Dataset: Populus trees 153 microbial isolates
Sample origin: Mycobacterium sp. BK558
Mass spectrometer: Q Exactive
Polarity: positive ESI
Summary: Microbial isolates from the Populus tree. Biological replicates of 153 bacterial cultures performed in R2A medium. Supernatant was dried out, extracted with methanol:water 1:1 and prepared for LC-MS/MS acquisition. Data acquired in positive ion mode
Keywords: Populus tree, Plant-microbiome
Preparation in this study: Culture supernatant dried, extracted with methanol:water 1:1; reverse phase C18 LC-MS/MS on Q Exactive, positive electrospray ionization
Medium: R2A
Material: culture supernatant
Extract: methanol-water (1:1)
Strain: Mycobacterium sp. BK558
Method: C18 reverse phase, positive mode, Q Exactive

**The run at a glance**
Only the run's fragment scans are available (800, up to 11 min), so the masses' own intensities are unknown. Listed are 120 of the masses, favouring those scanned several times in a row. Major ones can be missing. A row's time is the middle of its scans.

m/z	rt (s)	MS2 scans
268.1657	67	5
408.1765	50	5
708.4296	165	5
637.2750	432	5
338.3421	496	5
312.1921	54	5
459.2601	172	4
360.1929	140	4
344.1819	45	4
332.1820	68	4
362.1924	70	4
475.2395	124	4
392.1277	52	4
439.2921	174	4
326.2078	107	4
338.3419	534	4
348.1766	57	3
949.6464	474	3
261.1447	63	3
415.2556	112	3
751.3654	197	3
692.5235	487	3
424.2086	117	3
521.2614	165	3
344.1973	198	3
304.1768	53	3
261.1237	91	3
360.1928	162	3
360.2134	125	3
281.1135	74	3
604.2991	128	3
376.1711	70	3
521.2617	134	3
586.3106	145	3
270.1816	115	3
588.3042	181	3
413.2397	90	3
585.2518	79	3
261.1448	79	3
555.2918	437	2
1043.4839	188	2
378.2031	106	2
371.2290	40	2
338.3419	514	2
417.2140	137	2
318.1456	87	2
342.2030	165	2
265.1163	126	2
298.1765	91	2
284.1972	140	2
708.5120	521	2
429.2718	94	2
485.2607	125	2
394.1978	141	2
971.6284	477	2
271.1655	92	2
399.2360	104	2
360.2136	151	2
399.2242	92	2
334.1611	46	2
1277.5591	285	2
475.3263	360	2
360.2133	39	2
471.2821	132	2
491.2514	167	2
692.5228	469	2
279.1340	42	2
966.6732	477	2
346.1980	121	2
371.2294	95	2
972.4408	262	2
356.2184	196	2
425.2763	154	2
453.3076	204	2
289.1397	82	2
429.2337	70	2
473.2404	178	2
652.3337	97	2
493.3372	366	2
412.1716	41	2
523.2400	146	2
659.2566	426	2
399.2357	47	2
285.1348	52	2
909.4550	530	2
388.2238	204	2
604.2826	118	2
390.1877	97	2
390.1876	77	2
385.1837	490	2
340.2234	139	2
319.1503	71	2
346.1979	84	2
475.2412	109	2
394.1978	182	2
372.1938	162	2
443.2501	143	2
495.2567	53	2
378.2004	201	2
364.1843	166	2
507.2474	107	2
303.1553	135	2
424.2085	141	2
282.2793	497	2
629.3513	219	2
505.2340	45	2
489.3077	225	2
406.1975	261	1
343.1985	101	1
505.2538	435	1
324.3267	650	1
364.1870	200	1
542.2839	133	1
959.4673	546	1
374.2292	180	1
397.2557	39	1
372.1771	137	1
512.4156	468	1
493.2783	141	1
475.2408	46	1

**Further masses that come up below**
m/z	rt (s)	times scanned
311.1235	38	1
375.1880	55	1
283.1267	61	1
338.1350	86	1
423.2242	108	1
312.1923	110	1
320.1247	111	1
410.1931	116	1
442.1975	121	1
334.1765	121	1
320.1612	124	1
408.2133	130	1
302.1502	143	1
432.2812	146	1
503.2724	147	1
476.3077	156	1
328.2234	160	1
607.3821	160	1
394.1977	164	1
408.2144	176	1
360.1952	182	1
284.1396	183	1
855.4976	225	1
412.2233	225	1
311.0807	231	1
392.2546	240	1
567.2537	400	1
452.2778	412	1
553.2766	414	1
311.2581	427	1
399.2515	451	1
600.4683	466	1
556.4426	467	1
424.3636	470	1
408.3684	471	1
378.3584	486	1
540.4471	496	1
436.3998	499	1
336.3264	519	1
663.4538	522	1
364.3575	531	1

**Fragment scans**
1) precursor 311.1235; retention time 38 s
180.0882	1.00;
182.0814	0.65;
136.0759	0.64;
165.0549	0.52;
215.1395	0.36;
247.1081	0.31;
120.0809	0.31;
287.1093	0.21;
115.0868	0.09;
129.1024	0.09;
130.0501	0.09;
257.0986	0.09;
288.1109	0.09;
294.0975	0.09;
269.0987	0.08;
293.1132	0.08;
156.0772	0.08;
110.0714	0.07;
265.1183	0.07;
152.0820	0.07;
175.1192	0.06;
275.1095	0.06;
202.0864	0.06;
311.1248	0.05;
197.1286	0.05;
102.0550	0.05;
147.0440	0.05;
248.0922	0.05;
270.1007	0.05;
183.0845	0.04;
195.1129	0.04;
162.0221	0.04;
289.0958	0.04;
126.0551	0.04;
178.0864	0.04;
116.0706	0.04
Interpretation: Likely Glutamyltyrosine, NC(CCC(=O)NC(Cc1ccc(O)cc1)C(=O)O)C(=O)O (C14H18N2O6, [M+H]+). (p = 0.83). Likely class: Carboxylic acids and derivatives.
Fragment ions: 102.0550 C4H8NO2+ | 115.0868 C5H11N2O+ | 120.0809 C8H10N+ phenylalanine immonium | 130.0501 C5H8NO3+ | 136.0759 C8H10NO+ tyrosine immonium | 147.0440 C9H7O2+ | 165.0549 C9H9O3+ | 182.0814 C9H12NO3+ | 195.1129 C10H15N2O2+ | 197.1286 C10H17N2O2+ | 202.0864 C12H12NO2+ | 247.1081 C13H15N2O3+ (loss of CH2O2 + H2O) | 248.0922 C13H14NO4+ (loss of CH5NO2) | 265.1183 C13H17N2O4+ (loss of CH2O2) | 293.1132 C14H17N2O5+ (loss of H2O) | 294.0975 C14H16NO6+ (loss of NH3) | 311.1248 precursor
Chance of each structure for C14H18N2O6 [M+H]+: Glutamyltyrosine, NC(CCC(=O)NC(Cc1ccc(O)cc1)C(=O)O)C(=O)O, p=83% | not listed, p=17%

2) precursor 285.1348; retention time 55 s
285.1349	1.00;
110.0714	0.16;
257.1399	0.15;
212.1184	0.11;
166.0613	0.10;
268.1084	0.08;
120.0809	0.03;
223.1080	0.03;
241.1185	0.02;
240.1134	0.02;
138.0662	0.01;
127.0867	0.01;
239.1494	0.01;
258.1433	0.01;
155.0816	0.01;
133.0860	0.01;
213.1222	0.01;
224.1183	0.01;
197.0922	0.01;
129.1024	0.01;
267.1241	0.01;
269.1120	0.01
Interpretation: [M+H]+ of C15H16N4O2; a weak lead is CYCLO(-HIS-PHE), O=C1NC(Cc2cnc[nH]2)C(=O)NC1Cc1ccccc1 or something close to it. (p = 0.64). Likely class: Carboxylic acids and derivatives.
Fragment ions: 110.0714 C5H8N3+ | 120.0809 C8H10N+ | 127.0867 C6H11N2O+ | 138.0662 C6H8N3O+ | 155.0816 C7H11N2O2+ | 166.0613 C7H8N3O2+ | 212.1184 C13H14N3+ (loss of C2H3NO2) | 224.1183 C14H14N3+ (loss of CH3NO2) | 240.1134 C14H14N3O+ (loss of CH3NO) | 257.1399 C14H17N4O+ (loss of CO) | 268.1084 C15H14N3O2+ (loss of NH3) | 285.1349 precursor

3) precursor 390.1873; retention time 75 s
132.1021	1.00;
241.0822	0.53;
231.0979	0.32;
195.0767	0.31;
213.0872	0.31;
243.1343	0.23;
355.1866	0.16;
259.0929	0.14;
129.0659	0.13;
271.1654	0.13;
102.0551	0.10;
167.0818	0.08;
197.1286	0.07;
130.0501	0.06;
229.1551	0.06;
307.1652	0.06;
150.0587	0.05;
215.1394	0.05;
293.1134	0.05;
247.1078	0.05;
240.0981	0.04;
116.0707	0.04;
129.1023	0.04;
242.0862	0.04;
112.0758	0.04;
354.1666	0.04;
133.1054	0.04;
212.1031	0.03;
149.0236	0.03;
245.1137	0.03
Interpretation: [M+H]+ of C16H27N3O8; a weak lead is Glu-Ile-Glu, CCC(C)C(NC(=O)C(N)CCC(=O)O)C(=O)NC(CCC(=O)O)C(=O)O or something close to it. (p = 0.51).
Fragment ions: 102.0551 C4H8NO2+ | 112.0758 C6H10NO+ | 116.0707 C5H10NO2+ | 129.0659 C5H9N2O2+ | 130.0501 C5H8NO3+ | 132.1021 C6H14NO2+ | 167.0818 C8H11N2O2+ | 195.0767 C9H11N2O3+ | 197.1286 C10H17N2O2+ | 213.0872 C9H13N2O4+ | 215.1394 C10H19N2O3+ | 229.1551 C11H21N2O3+ | 231.0979 C9H15N2O5+ | 240.0981 C10H14N3O4+ | 241.0822 C10H13N2O5+ | 243.1343 C11H19N2O4+ | 247.1078 C13H15N2O3+ | 259.0929 C10H15N2O6+ | 271.1654 C13H23N2O4+ | 293.1134 C14H17N2O5+

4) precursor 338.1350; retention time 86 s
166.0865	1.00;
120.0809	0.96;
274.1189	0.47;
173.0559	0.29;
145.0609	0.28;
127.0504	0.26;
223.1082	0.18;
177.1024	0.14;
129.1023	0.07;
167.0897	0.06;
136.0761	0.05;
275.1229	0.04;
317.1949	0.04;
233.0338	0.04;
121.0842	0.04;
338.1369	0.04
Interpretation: [M+H]+ of C15H19N3O6; a weak lead is Asp-Gly-Phe, NC(CC(=O)O)C(=O)NCC(=O)NC(Cc1ccccc1)C(=O)O or something close to it. (p = 0.64).
Fragment ions: 120.0809 C8H10N+ | 127.0504 C5H7N2O2+ | 136.0761 C8H10NO+ | 145.0609 C5H9N2O3+ | 166.0865 C9H12NO2+ | 173.0559 C6H9N2O4+ | 177.1024 C10H13N2O+ | 223.1082 C11H15N2O3+ | 274.1189 C14H16N3O3+ (loss of CH2O2 + H2O) | 338.1369 precursor

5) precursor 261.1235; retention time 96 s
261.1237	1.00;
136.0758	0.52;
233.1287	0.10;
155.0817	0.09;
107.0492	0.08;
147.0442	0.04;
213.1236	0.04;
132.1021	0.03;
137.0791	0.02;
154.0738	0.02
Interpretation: Formula C14H16N2O3, ion [M+H]+. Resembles cyclo(tyrosyl-prolyl) (C1CCN2C(=O)C(Cc3ccc(O)cc3)N=C(O)C12) but not peak for peak; possibly an isomer. (Carboxylic acids and derivatives).
Fragment ions: 107.0492 C7H7O+ | 136.0758 C8H10NO+ | 147.0442 C9H7O2+ | 155.0817 C7H11N2O2+ | 233.1287 C13H17N2O2+ (loss of CO) | 261.1237 precursor

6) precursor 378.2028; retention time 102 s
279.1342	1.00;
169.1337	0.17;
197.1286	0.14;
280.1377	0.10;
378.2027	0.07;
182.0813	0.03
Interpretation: [M+H]+ of C19H27N3O5; a weak lead is Val-Pro-Tyr, CC(C)C(N)C(=O)N1CCCC1C(=O)NC(Cc1ccc(O)cc1)C(=O)O or something close to it. (p = 0.63). Likely class: Carboxylic acids and derivatives.
Fragment ions: 169.1337 C9H17N2O+ | 197.1286 C10H17N2O2+ | 279.1342 C14H19N2O4+ (loss of C5H9NO) | 378.2027 precursor

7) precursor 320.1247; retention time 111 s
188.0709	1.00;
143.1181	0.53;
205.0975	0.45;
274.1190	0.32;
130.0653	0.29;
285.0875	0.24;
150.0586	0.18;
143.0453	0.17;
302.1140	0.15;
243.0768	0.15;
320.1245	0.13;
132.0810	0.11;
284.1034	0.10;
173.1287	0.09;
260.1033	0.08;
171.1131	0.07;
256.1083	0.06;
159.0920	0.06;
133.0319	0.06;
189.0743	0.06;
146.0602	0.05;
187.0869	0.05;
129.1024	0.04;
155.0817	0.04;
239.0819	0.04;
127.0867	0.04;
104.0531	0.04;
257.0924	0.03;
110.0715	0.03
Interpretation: [M+H]+ of C15H17N3O5; a weak lead is aspartyltryptophan, NC(CC(=O)O)C(=O)NC(Cc1c[nH]c2ccccc12)C(=O)O or something close to it. (p = 0.53). Likely class: Carboxylic acids and derivatives.
Fragment ions: 130.0653 C9H8N+ | 132.0810 C9H10N+ | 143.0453 C5H7N2O3+ | 146.0602 C9H8NO+ | 155.0817 C7H11N2O2+ | 159.0920 C10H11N2+ | 187.0869 C11H11N2O+ | 188.0709 C11H10NO2+ | 205.0975 C11H13N2O2+ | 239.0819 C14H11N2O2+ | 243.0768 C13H11N2O3+ (loss of C2H7NO2) | 256.1083 C14H14N3O2+ (loss of CH2O2 + H2O) | 260.1033 C13H14N3O3+ (loss of C2H4O2) | 274.1190 C14H16N3O3+ (loss of CH2O2) | 284.1034 C15H14N3O3+ (loss of 2 H2O) | 285.0875 C15H13N2O4+ (loss of H2O + NH3) | 302.1140 C15H16N3O4+ (loss of H2O) | 320.1245 precursor

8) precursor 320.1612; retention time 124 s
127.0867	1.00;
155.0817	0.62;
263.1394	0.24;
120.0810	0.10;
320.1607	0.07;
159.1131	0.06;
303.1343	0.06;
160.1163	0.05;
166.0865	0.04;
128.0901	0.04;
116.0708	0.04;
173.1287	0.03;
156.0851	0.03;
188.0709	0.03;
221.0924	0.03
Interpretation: [M+H]+ of C16H21N3O4; probably Gly-Pro-Phe, NCC(=O)N1CCCC1C(=O)NC(Cc1ccccc1)C(=O)O or a near isomer. (p = 0.74). Likely class: Polypeptides.
Fragment ions: 120.0810 C8H10N+ | 127.0867 C6H11N2O+ | 155.0817 C7H11N2O2+ | 159.1131 C7H15N2O2+ | 263.1394 C14H19N2O3+ (loss of C2H3NO) | 303.1343 C16H19N2O4+ (loss of NH3) | 320.1607 precursor

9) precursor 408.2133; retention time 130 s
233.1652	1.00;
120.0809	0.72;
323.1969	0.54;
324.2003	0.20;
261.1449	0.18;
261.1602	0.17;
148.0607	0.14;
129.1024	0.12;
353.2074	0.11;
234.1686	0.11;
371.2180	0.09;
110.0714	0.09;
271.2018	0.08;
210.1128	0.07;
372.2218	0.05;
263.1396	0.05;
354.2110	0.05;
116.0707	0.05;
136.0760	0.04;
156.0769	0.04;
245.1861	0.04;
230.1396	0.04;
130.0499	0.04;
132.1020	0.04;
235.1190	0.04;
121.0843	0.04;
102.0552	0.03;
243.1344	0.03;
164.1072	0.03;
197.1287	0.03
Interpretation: [M+H]+ of C20H29N3O6; a weak lead is Phe-Leu-Glu, CC(C)CC(NC(=O)C(N)Cc1ccccc1)C(=O)NC(CCC(=O)O)C(=O)O or something close to it. (p = 0.52). Likely class: Polypeptides.
Fragment ions: 110.0714 C5H8N3+ | 116.0707 C5H10NO2+ | 120.0809 C8H10N+ | 136.0760 C8H10NO+ | 148.0607 C5H10NO4+ | 156.0769 C6H10N3O2+ | 210.1128 C11H16NO3+ | 233.1652 C14H21N2O+ | 261.1449 C11H21N2O5+ | 261.1602 C15H21N2O2+ | 263.1396 C14H19N2O3+ | 271.2018 C14H27N2O3+ | 323.1969 C17H27N2O4+ (loss of C3H3NO2) | 353.2074 C18H29N2O5+ (loss of C2HNO)
Chance of each structure for C20H29N3O6 [M+H]+: Phe-Leu-Glu, CC(C)CC(NC(=O)C(N)Cc1ccccc1)C(=O)NC(CCC(=O)O)C(=O)O, p=26% | Phe-Ile-Glu, CCC(C)C(NC(=O)C(N)Cc1ccccc1)C(=O)NC(CCC(=O)O)C(=O)O, p=11% | Ile-Phe-Glu, CCC(C)C(N)C(=O)NC(Cc1ccccc1)C(=O)NC(CCC(=O)O)C(=O)O, p=3% | not listed, p=60%

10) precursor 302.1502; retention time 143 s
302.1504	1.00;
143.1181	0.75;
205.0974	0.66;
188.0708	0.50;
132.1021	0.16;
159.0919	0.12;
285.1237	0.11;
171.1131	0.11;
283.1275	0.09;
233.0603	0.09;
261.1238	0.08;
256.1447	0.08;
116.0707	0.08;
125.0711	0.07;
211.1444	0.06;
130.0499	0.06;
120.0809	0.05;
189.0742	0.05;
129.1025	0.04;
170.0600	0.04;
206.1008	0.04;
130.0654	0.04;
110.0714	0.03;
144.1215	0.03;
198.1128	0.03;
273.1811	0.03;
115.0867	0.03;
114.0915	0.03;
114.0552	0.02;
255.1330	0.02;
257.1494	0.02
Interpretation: [M+H]+ of C16H19N3O3; a weak lead is prolyltryptophan, O=C(O)C(Cc1c[nH]c2ccccc12)NC(=O)C1CCCN1 or something close to it. (p = 0.51). Likely class: Carboxylic acids and derivatives.
Fragment ions: 110.0714 C5H8N3+ | 116.0707 C5H10NO2+ | 120.0809 C8H10N+ | 125.0711 C6H9N2O+ | 130.0499 C5H8NO3+ | 130.0654 C9H8N+ | 132.1021 C6H14NO2+ | 143.1181 C7H15N2O+ | 159.0919 C10H11N2+ | 170.0600 C11H8NO+ | 171.1131 C8H15N2O2+ | 188.0708 C11H10NO2+ | 198.1128 C10H16NO3+ | 205.0974 C11H13N2O2+ (loss of C5H7NO) | 256.1447 C15H18N3O+ (loss of CH2O2) | 261.1238 C14H17N2O3+ (loss of C2H3N) | 285.1237 C16H17N2O3+ (loss of NH3) | 302.1504 precursor
Chance of each structure for C16H19N3O3 [M+H]+: prolyltryptophan, O=C(O)C(Cc1c[nH]c2ccccc12)NC(=O)C1CCCN1, p=35% | not listed, p=65%

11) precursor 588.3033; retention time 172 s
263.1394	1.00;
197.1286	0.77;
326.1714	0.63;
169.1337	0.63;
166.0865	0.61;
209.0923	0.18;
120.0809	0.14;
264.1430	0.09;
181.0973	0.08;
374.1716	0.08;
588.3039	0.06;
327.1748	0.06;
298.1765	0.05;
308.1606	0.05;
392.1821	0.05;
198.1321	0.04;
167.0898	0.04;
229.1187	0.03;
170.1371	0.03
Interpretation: [M+H]+ of C29H41N5O8; probably CC(C)C(NC(=O)C1CCCN1)C(=O)NC(CCC(=O)O)C(=O)N1CCCC1C(=O)NC(Cc1ccccc1)C(=O)O or a near isomer. (p = 0.80). Likely class: Polypeptides.
Fragment ions: 120.0809 C8H10N+ | 166.0865 C9H12NO2+ | 169.1337 C9H17N2O+ | 181.0973 C9H13N2O2+ | 197.1286 C10H17N2O2+ | 209.0923 C10H13N2O3+ | 263.1394 C14H19N2O3+ | 298.1765 C14H24N3O4+ | 308.1606 C15H22N3O4+ | 326.1714 C15H24N3O5+ | 374.1716 C19H24N3O5+ | 392.1821 C19H26N3O6+ | 588.3039 precursor

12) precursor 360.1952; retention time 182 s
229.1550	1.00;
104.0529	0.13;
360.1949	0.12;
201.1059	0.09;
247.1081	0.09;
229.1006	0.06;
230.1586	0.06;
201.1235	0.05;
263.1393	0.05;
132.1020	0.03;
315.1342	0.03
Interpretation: [M+H]+ of C16H29N3O4S; a weak lead is Met-Pro-Ile, CCC(C)C(NC(=O)C1CCCN1C(=O)C(N)CCSC)C(=O)O or something close to it. (p = 0.51).
Fragment ions: 104.0529 C4H10NS+ | 201.1059 C9H17N2OS+ | 201.1235 C9H17N2O3+ | 229.1006 C10H17N2O2S+ | 229.1550 C11H21N2O3+ | 263.1393 C14H19N2O3+ | 360.1949 precursor

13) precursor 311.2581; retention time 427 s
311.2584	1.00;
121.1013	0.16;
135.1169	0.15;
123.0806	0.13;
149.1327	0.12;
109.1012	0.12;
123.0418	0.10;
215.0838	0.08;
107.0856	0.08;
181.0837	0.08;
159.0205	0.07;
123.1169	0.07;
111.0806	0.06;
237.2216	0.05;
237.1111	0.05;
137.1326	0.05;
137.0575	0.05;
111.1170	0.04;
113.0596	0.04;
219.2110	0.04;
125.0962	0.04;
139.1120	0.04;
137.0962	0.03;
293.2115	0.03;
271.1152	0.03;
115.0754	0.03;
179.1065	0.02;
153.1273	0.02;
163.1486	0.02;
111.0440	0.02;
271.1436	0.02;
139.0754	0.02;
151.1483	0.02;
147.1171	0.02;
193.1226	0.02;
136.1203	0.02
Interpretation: Tentatively the lipid MG 16:1 (C19H36O4, [M+H-H2O]+). (p = 0.55).
Fragment ions: 107.0856 C8H11+ | 109.1012 C8H13+ | 111.0440 C6H7O2+ | 111.0806 C7H11O+ | 111.1170 C8H15+ | 113.0596 C6H9O2+ | 115.0754 C6H11O2+ | 121.1013 C9H13+ | 123.0806 C8H11O+ | 123.1169 C9H15+ | 125.0962 C8H13O+ | 135.1169 C10H15+ | 137.0962 C9H13O+ | 137.1326 C10H17+ | 139.0754 C8H11O2+ | 139.1120 C9H15O+ | 147.1171 C11H15+ | 149.1327 C11H17+ | 151.1483 C11H19+ | 153.1273 C10H17O+ | 163.1486 C12H19+ | 219.2110 C16H27+ (loss of C3H8O3) | 237.2216 C16H29O+ (loss of C3H6O2) | 311.2584 precursor

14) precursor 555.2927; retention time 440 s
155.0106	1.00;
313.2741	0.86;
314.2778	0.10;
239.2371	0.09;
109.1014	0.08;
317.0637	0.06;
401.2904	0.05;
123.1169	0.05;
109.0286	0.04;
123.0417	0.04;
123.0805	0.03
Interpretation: Tentatively the lipid LPI 16:0 (C25H49O12P, [M+H-H2O]+). Another ion of the same compound would help confirm this. (p = 0.51).
Fragment ions: 109.1014 C8H13+ | 123.1169 C9H15+ | 155.0106 C3H8O5P+ | 239.2371 C16H31O+ | 313.2741 C19H37O3+ | 317.0637 C9H18O10P+ | 401.2904 C22H41O6+

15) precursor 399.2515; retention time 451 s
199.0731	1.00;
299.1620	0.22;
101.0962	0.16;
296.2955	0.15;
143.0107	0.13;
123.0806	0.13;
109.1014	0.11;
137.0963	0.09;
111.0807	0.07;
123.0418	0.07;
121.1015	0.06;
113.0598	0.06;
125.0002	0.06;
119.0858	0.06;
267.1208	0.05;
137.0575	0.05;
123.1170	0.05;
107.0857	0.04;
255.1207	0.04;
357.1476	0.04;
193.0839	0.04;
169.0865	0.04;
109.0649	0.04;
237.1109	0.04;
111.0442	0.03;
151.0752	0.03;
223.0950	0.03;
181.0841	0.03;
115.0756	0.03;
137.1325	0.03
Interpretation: Likely Tri(butoxyethyl)phosphate, CCCCOCCOP(=O)(OCCOCCCC)OCCOCCCC (C18H39O7P, [M+H]+). (p = 0.90). Likely class: Organic phosphoric acids and derivatives.
Fragment ions: 101.0962 C6H13O+ | 107.0857 C8H11+ | 109.1014 C8H13+ | 111.0807 C7H11O+ | 113.0598 C6H9O2+ | 119.0858 C9H11+ | 121.1015 C9H13+ | 123.0806 C8H11O+ | 123.1170 C9H15+ | 125.0002 C2H6O4P+ | 137.0963 C9H13O+ | 143.0107 C2H8O5P+ | 199.0731 C6H16O5P+ | 299.1620 C12H28O6P+
Chance of each structure for C18H39O7P [M+H]+: Tri(butoxyethyl)phosphate, CCCCOCCOP(=O)(OCCOCCCC)OCCOCCCC, p=90% | not listed, p=10%

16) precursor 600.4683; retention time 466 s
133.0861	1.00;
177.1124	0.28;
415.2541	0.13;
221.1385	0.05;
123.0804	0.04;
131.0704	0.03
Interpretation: [M+NH4]+ of C30H62O10; probably Polidocanol, CCCCCCCCCCCCOCCOCCOCCOCCOCCOCCOCCOCCOCCO or a near isomer. (p = 0.87). Likely class: Organooxygen compounds.
Fragment ions: 123.0804 C8H11O+ | 133.0861 C6H13O3+ | 177.1124 C8H17O4+ | 221.1385 C10H21O5+ | 415.2541 C18H39O10+

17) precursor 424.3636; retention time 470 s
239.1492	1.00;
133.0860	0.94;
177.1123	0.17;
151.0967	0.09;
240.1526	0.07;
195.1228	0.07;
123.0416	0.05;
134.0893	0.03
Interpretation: [M+NH4]+ of C22H46O6; probably Laureth-5, CCCCCCCCCCCCOCCOCCOCCOCCOCCO or a near isomer. (p = 0.79). Likely class: Organooxygen compounds.
Fragment ions: 151.0967 C6H15O4+ | 195.1228 C8H19O5+ | 239.1492 C10H23O6+
Chance of each structure for C22H46O6 [M+NH4]+: Laureth-5, CCCCCCCCCCCCOCCOCCOCCOCCOCCO, p=44% | CCCCCCCCCCC(C)OCCOCCOCCOCCOCCO, p=17% | CCCCCCCCCC(CC)OCCOCCOCCOCCOCCO, p=4% | CCCCCCCC(CCCC)OCCOCCOCCOCCOCCO, p=3% | not listed, p=32%

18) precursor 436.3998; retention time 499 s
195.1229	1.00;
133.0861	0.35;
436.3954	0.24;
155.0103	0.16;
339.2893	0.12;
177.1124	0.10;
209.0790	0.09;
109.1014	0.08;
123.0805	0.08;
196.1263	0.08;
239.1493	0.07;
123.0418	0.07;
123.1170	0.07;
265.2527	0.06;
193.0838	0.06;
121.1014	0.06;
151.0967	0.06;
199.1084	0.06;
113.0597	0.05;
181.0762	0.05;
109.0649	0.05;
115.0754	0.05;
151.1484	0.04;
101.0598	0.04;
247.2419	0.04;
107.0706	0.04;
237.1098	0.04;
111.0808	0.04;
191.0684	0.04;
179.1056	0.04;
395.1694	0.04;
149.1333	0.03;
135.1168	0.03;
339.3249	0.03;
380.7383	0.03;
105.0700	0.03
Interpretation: [M+NH4]+ of C24H50O5; a weak lead is 2-[2-[2-(2-hexadecoxyethoxy)ethoxy]ethoxy]ethanol, CCCCCCCCCCCCCCCCOCCOCCOCCOCCO or something close to it. (p = 0.66). Likely class: Organooxygen compounds.
Fragment ions: 101.0598 C5H9O2+ | 107.0706 C4H11O3+ | 109.0649 C7H9O+ | 109.1014 C8H13+ | 111.0808 C7H11O+ | 113.0597 C6H9O2+ | 115.0754 C6H11O2+ | 121.1014 C9H13+ | 123.0805 C8H11O+ | 123.1170 C9H15+ | 151.0967 C6H15O4+ | 151.1484 C11H19+ | 195.1229 C8H19O5+ | 436.3954 precursor

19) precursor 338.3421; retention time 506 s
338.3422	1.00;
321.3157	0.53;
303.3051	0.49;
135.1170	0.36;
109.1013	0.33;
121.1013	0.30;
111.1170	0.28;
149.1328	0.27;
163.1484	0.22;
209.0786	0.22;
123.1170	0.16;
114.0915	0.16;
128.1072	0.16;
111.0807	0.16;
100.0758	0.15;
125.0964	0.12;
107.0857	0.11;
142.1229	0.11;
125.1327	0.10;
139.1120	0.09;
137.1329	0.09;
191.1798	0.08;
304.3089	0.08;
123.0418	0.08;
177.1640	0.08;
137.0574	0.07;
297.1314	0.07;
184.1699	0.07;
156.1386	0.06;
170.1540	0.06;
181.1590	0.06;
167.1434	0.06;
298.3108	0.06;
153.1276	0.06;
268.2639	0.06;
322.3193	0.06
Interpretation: Tentative: FA 22:1 amide (C22H43NO, [M+H]+). Compound class: fatty acid amide.
Fragment ions: 109.1013 C8H13+ | 111.1170 C8H15+ | 114.0915 C6H12NO+ | 121.1013 C9H13+ | 123.1170 C9H15+ | 125.1327 C9H17+ | 128.1072 C7H14NO+ | 135.1170 C10H15+ | 137.1329 C10H17+ | 139.1120 C9H15O+ | 142.1229 C8H16NO+ | 149.1328 C11H17+ | 153.1276 C10H17O+ | 156.1386 C9H18NO+ | 163.1484 C12H19+ | 167.1434 C11H19O+ | 170.1540 C10H20NO+ | 177.1640 C13H21+ | 181.1590 C12H21O+ | 184.1699 C11H22NO+ | 268.2639 C17H34NO+ (loss of C5H10) | 303.3051 C22H39+ (loss of H2O + NH3) | 321.3157 C22H41O+ (loss of NH3) | 338.3422 precursor

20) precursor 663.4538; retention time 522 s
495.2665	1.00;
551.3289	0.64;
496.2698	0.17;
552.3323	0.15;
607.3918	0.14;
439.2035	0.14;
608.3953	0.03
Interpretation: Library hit: Tris(2,4-di-tert-butylphenyl)phosphate; C42H63O4P; [M+H]+; CC(C)(C)c1ccc(OP(=O)(Oc2ccc(C(C)(C)C)cc2C(C)(C)C)Oc2ccc(C(C)(C)C)cc2C(C)(C)C)c(C(C)(C)C)c1. Compound class: Organic phosphoric acids and derivatives.
Fragment ions: 439.2035 C26H32O4P+ | 495.2665 C30H40O4P+ | 551.3289 C34H48O4P+ | 607.3918 C38H56O4P+ (loss of C4H8)

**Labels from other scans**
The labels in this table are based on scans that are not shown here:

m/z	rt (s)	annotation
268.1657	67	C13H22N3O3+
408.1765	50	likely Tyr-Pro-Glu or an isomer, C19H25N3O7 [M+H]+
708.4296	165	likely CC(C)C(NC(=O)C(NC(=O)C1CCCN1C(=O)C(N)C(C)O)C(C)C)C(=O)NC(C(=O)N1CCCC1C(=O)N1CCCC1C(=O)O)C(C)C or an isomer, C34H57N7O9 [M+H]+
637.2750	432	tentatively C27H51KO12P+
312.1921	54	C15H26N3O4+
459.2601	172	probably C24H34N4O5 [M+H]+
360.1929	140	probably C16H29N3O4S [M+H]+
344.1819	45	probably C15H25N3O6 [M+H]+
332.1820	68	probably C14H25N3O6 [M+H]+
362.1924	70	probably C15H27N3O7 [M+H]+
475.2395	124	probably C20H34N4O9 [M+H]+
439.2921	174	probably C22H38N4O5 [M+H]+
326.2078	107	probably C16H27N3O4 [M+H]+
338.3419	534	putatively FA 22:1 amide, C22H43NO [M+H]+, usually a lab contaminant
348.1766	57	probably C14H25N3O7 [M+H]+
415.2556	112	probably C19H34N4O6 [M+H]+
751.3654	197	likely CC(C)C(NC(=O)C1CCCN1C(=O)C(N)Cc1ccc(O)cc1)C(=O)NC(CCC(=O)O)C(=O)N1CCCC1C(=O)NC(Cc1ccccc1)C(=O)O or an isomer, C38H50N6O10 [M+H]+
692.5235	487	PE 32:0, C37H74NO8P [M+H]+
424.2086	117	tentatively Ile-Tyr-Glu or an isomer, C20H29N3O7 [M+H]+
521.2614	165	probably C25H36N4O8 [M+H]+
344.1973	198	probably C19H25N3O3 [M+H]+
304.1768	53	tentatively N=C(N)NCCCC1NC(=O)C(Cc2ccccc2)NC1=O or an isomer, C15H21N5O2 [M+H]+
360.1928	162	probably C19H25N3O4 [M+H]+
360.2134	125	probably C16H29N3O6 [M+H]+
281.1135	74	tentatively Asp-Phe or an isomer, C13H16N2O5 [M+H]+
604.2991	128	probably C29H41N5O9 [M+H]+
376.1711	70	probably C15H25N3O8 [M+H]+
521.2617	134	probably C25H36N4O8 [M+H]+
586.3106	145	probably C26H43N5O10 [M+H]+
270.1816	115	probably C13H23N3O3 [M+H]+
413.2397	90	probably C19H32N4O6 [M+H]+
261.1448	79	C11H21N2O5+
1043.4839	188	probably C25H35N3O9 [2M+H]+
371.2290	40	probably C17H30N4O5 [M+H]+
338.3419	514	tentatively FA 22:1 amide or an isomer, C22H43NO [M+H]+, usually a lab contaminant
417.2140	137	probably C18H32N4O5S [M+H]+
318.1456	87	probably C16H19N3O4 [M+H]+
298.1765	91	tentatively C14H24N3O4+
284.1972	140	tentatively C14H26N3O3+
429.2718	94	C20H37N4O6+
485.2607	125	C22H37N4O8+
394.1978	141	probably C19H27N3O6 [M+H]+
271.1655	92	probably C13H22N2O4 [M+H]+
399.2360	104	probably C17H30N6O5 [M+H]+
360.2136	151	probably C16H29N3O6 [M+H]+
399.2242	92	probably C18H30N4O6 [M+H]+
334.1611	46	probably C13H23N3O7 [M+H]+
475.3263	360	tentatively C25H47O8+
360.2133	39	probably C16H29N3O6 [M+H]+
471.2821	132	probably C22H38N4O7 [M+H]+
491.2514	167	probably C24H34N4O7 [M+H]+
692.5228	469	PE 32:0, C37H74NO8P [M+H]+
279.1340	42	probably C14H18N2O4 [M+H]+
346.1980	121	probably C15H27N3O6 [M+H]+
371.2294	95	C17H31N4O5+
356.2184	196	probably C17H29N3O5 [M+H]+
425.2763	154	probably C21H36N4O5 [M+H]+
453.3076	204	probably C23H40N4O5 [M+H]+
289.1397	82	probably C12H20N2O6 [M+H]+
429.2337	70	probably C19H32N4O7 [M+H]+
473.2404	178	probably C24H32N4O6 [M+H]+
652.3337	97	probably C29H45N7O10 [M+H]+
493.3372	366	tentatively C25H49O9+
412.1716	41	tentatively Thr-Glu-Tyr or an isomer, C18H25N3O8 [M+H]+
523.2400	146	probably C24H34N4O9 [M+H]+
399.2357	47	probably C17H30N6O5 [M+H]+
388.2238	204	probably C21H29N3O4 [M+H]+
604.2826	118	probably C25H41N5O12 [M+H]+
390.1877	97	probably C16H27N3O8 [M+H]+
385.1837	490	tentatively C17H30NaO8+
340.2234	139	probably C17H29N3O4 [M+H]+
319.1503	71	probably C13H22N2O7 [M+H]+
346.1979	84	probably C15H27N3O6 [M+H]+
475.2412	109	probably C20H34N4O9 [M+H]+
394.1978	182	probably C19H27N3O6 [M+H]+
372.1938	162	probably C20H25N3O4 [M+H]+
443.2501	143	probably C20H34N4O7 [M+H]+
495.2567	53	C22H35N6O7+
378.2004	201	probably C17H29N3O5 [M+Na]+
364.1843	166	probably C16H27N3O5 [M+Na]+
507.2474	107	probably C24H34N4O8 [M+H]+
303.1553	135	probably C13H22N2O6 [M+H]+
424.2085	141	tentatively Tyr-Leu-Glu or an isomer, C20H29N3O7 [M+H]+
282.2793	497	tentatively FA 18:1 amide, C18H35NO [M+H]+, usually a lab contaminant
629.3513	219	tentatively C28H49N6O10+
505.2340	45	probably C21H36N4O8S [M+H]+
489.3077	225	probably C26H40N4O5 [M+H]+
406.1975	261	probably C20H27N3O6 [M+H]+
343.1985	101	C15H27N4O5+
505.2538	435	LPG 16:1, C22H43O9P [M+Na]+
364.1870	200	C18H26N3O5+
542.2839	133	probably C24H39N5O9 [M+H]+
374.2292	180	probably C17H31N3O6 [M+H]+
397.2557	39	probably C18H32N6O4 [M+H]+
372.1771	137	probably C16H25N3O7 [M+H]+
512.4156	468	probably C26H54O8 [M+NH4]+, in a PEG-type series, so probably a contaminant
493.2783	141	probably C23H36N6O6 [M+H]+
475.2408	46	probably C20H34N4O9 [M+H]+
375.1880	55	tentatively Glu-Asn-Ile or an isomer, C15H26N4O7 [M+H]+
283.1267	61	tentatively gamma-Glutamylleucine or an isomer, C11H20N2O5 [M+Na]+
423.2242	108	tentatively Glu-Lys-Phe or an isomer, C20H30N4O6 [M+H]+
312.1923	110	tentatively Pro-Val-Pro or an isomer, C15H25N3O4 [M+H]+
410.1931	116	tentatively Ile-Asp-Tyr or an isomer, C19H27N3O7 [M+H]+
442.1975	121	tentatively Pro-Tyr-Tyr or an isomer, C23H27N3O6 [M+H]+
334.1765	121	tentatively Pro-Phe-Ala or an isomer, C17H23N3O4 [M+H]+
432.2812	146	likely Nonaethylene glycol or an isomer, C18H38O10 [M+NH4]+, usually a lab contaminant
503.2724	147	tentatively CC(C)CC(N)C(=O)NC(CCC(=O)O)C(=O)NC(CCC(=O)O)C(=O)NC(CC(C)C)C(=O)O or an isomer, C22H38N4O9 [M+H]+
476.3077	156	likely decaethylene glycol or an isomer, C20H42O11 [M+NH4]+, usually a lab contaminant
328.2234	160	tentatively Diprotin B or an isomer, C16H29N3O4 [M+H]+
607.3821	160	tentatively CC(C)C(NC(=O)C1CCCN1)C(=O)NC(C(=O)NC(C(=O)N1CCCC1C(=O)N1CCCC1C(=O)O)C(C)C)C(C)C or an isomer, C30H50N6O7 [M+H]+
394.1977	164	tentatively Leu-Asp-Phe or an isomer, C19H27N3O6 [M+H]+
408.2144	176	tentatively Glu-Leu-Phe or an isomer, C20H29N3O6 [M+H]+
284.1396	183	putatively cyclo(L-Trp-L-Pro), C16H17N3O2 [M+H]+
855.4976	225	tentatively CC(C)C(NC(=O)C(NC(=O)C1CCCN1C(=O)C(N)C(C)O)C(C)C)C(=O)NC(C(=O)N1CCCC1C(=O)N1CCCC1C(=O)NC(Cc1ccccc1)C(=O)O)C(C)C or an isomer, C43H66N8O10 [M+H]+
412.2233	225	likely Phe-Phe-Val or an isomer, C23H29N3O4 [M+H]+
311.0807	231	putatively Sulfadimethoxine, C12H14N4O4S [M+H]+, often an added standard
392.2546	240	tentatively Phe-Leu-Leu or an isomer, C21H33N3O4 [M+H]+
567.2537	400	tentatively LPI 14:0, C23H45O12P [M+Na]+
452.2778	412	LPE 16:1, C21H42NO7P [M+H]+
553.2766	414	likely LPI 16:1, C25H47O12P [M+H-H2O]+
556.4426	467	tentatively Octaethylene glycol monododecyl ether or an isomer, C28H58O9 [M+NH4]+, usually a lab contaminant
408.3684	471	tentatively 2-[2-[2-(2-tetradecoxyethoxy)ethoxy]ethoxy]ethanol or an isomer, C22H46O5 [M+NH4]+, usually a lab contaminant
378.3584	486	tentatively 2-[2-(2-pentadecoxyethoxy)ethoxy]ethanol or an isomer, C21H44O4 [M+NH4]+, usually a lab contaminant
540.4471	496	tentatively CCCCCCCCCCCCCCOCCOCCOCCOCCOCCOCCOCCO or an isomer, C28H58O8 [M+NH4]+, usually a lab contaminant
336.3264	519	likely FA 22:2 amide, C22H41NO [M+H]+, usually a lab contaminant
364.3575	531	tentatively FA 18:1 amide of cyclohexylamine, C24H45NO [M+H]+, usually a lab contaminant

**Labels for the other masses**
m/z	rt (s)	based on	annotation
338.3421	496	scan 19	tentatively FA 22:1 amide or an isomer, C22H43NO [M+H]+, usually a lab contaminant
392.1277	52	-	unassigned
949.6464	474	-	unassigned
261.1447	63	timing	probably [M+H]+ of the molecule that gives 283.1267 (tentatively gamma-Glutamylleucine or an isomer)
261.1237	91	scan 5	tentatively cyclo(tyrosyl-prolyl) or an isomer, C14H16N2O3 [M+H]+
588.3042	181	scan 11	likely CC(C)C(NC(=O)C1CCCN1)C(=O)NC(CCC(=O)O)C(=O)N1CCCC1C(=O)NC(Cc1ccccc1)C(=O)O or an isomer, C29H41N5O8 [M+H]+
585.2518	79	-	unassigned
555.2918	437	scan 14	tentatively LPI 16:0, C25H49O12P [M+H-H2O]+
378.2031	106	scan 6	tentatively Val-Pro-Tyr or an isomer, C19H27N3O5 [M+H]+
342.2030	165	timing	probably [M+H]+ of the molecule that gives 364.1843 (C16H27N3O5)
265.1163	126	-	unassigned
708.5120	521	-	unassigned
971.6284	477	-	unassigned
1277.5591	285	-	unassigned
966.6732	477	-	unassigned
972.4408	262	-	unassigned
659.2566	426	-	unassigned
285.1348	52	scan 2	tentatively CYCLO(-HIS-PHE) or an isomer, C15H16N4O2 [M+H]+
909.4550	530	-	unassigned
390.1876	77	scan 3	tentatively Glu-Ile-Glu or an isomer, C16H27N3O8 [M+H]+
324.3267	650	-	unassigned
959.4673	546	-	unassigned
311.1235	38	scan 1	likely Glutamyltyrosine, C14H18N2O6 [M+H]+
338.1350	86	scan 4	tentatively Asp-Gly-Phe or an isomer, C15H19N3O6 [M+H]+
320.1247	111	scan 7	tentatively aspartyltryptophan or an isomer, C15H17N3O5 [M+H]+
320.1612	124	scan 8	likely Gly-Pro-Phe or an isomer, C16H21N3O4 [M+H]+
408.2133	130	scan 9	tentatively Phe-Leu-Glu or an isomer, C20H29N3O6 [M+H]+
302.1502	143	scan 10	tentatively prolyltryptophan or an isomer, C16H19N3O3 [M+H]+
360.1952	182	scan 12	tentatively Met-Pro-Ile or an isomer, C16H29N3O4S [M+H]+
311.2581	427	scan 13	tentatively MG 16:1, C19H36O4 [M+H-H2O]+
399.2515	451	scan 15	likely Tri(butoxyethyl)phosphate, C18H39O7P [M+H]+, usually a lab contaminant
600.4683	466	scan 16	likely Polidocanol or an isomer, C30H62O10 [M+NH4]+, usually a lab contaminant
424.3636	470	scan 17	likely Laureth-5 or an isomer, C22H46O6 [M+NH4]+, usually a lab contaminant
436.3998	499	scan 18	tentatively 2-[2-[2-(2-hexadecoxyethoxy)ethoxy]ethoxy]ethanol or an isomer, C24H50O5 [M+NH4]+, usually a lab contaminant
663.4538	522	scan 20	putatively Tris(2,4-di-tert-butylphenyl)phosphate, C42H63O4P [M+H]+, usually a lab contaminant

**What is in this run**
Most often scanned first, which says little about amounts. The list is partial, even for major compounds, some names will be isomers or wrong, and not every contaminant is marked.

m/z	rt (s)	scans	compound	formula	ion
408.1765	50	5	likely Tyr-Pro-Glu or an isomer	C19H25N3O7	[M+H]+
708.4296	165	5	likely CC(C)C(NC(=O)C(NC(=O)C1CCCN1C(=O)C(N)C(C)O)C(C)C)C(=O)NC(C(=O)N1CCCC1C(=O)N1CCCC1C(=O)O)C(C)C or an isomer	C34H57N7O9	[M+H]+
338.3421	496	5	tentatively FA 22:1 amide or an isomer, usually a lab contaminant	C22H43NO	[M+H]+
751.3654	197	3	likely CC(C)C(NC(=O)C1CCCN1C(=O)C(N)Cc1ccc(O)cc1)C(=O)NC(CCC(=O)O)C(=O)N1CCCC1C(=O)NC(Cc1ccccc1)C(=O)O or an isomer	C38H50N6O10	[M+H]+
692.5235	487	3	PE 32:0	C37H74NO8P	[M+H]+
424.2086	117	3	tentatively Ile-Tyr-Glu or an isomer	C20H29N3O7	[M+H]+
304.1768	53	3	tentatively N=C(N)NCCCC1NC(=O)C(Cc2ccccc2)NC1=O or an isomer	C15H21N5O2	[M+H]+
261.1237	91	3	tentatively cyclo(tyrosyl-prolyl) or an isomer	C14H16N2O3	[M+H]+
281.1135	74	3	tentatively Asp-Phe or an isomer	C13H16N2O5	[M+H]+
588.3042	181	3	likely CC(C)C(NC(=O)C1CCCN1)C(=O)NC(CCC(=O)O)C(=O)N1CCCC1C(=O)NC(Cc1ccccc1)C(=O)O or an isomer	C29H41N5O8	[M+H]+
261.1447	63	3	tentatively gamma-Glutamylleucine or an isomer	C11H20N2O5	probably [M+H]+
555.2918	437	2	tentatively LPI 16:0	C25H49O12P	[M+H-H2O]+
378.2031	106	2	tentatively Val-Pro-Tyr or an isomer	C19H27N3O5	[M+H]+
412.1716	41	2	tentatively Thr-Glu-Tyr or an isomer	C18H25N3O8	[M+H]+
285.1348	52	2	tentatively CYCLO(-HIS-PHE) or an isomer	C15H16N4O2	[M+H]+
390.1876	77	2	tentatively Glu-Ile-Glu or an isomer	C16H27N3O8	[M+H]+
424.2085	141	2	tentatively Tyr-Leu-Glu or an isomer	C20H29N3O7	[M+H]+
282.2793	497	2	tentatively FA 18:1 amide, usually a lab contaminant	C18H35NO	[M+H]+
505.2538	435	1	LPG 16:1	C22H43O9P	[M+Na]+
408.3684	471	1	tentatively 2-[2-[2-(2-tetradecoxyethoxy)ethoxy]ethoxy]ethanol or an isomer, usually a lab contaminant	C22H46O5	[M+NH4]+
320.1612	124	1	likely Gly-Pro-Phe or an isomer	C16H21N3O4	[M+H]+
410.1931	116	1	tentatively Ile-Asp-Tyr or an isomer	C19H27N3O7	[M+H]+
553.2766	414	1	likely LPI 16:1	C25H47O12P	[M+H-H2O]+
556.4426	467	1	tentatively Octaethylene glycol monododecyl ether or an isomer, usually a lab contaminant	C28H58O9	[M+NH4]+
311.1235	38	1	likely Glutamyltyrosine	C14H18N2O6	[M+H]+
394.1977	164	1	tentatively Leu-Asp-Phe or an isomer	C19H27N3O6	[M+H]+
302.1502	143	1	tentatively prolyltryptophan or an isomer	C16H19N3O3	[M+H]+
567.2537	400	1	tentatively LPI 14:0	C23H45O12P	[M+Na]+
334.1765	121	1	tentatively Pro-Phe-Ala or an isomer	C17H23N3O4	[M+H]+
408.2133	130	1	tentatively Phe-Leu-Glu or an isomer	C20H29N3O6	[M+H]+
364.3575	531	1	tentatively FA 18:1 amide of cyclohexylamine, usually a lab contaminant	C24H45NO	[M+H]+
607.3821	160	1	tentatively CC(C)C(NC(=O)C1CCCN1)C(=O)NC(C(=O)NC(C(=O)N1CCCC1C(=O)N1CCCC1C(=O)O)C(C)C)C(C)C or an isomer	C30H50N6O7	[M+H]+
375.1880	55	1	tentatively Glu-Asn-Ile or an isomer	C15H26N4O7	[M+H]+
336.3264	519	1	likely FA 22:2 amide, usually a lab contaminant	C22H41NO	[M+H]+
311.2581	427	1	tentatively MG 16:1	C19H36O4	[M+H-H2O]+
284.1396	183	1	putatively cyclo(L-Trp-L-Pro)	C16H17N3O2	[M+H]+
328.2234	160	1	tentatively Diprotin B or an isomer	C16H29N3O4	[M+H]+
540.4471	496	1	tentatively CCCCCCCCCCCCCCOCCOCCOCCOCCOCCOCCOCCO or an isomer, usually a lab contaminant	C28H58O8	[M+NH4]+
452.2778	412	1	LPE 16:1	C21H42NO7P	[M+H]+
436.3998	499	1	tentatively 2-[2-[2-(2-hexadecoxyethoxy)ethoxy]ethoxy]ethanol or an isomer, usually a lab contaminant	C24H50O5	[M+NH4]+
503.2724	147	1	tentatively CC(C)CC(N)C(=O)NC(CCC(=O)O)C(=O)NC(CCC(=O)O)C(=O)NC(CC(C)C)C(=O)O or an isomer	C22H38N4O9	[M+H]+
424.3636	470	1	likely Laureth-5 or an isomer, usually a lab contaminant	C22H46O6	[M+NH4]+
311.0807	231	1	putatively Sulfadimethoxine, often an added standard	C12H14N4O4S	[M+H]+
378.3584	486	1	tentatively 2-[2-(2-pentadecoxyethoxy)ethoxy]ethanol or an isomer, usually a lab contaminant	C21H44O4	[M+NH4]+
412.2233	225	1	likely Phe-Phe-Val or an isomer	C23H29N3O4	[M+H]+
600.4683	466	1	likely Polidocanol or an isomer, usually a lab contaminant	C30H62O10	[M+NH4]+
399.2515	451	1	likely Tri(butoxyethyl)phosphate, usually a lab contaminant	C18H39O7P	[M+H]+
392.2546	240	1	tentatively Phe-Leu-Leu or an isomer	C21H33N3O4	[M+H]+
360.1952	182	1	tentatively Met-Pro-Ile or an isomer	C16H29N3O4S	[M+H]+
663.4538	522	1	putatively Tris(2,4-di-tert-butylphenyl)phosphate, usually a lab contaminant	C42H63O4P	[M+H]+
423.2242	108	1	tentatively Glu-Lys-Phe or an isomer	C20H30N4O6	[M+H]+
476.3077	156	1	likely decaethylene glycol or an isomer, usually a lab contaminant	C20H42O11	[M+NH4]+
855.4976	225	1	tentatively CC(C)C(NC(=O)C(NC(=O)C1CCCN1C(=O)C(N)C(C)O)C(C)C)C(=O)NC(C(=O)N1CCCC1C(=O)N1CCCC1C(=O)NC(Cc1ccccc1)C(=O)O)C(C)C or an isomer	C43H66N8O10	[M+H]+
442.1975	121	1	tentatively Pro-Tyr-Tyr or an isomer	C23H27N3O6	[M+H]+
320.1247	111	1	tentatively aspartyltryptophan or an isomer	C15H17N3O5	[M+H]+
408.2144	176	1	tentatively Glu-Leu-Phe or an isomer	C20H29N3O6	[M+H]+
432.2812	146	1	likely Nonaethylene glycol or an isomer, usually a lab contaminant	C18H38O10	[M+NH4]+
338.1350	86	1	tentatively Asp-Gly-Phe or an isomer	C15H19N3O6	[M+H]+
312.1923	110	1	tentatively Pro-Val-Pro or an isomer	C15H25N3O4	[M+H]+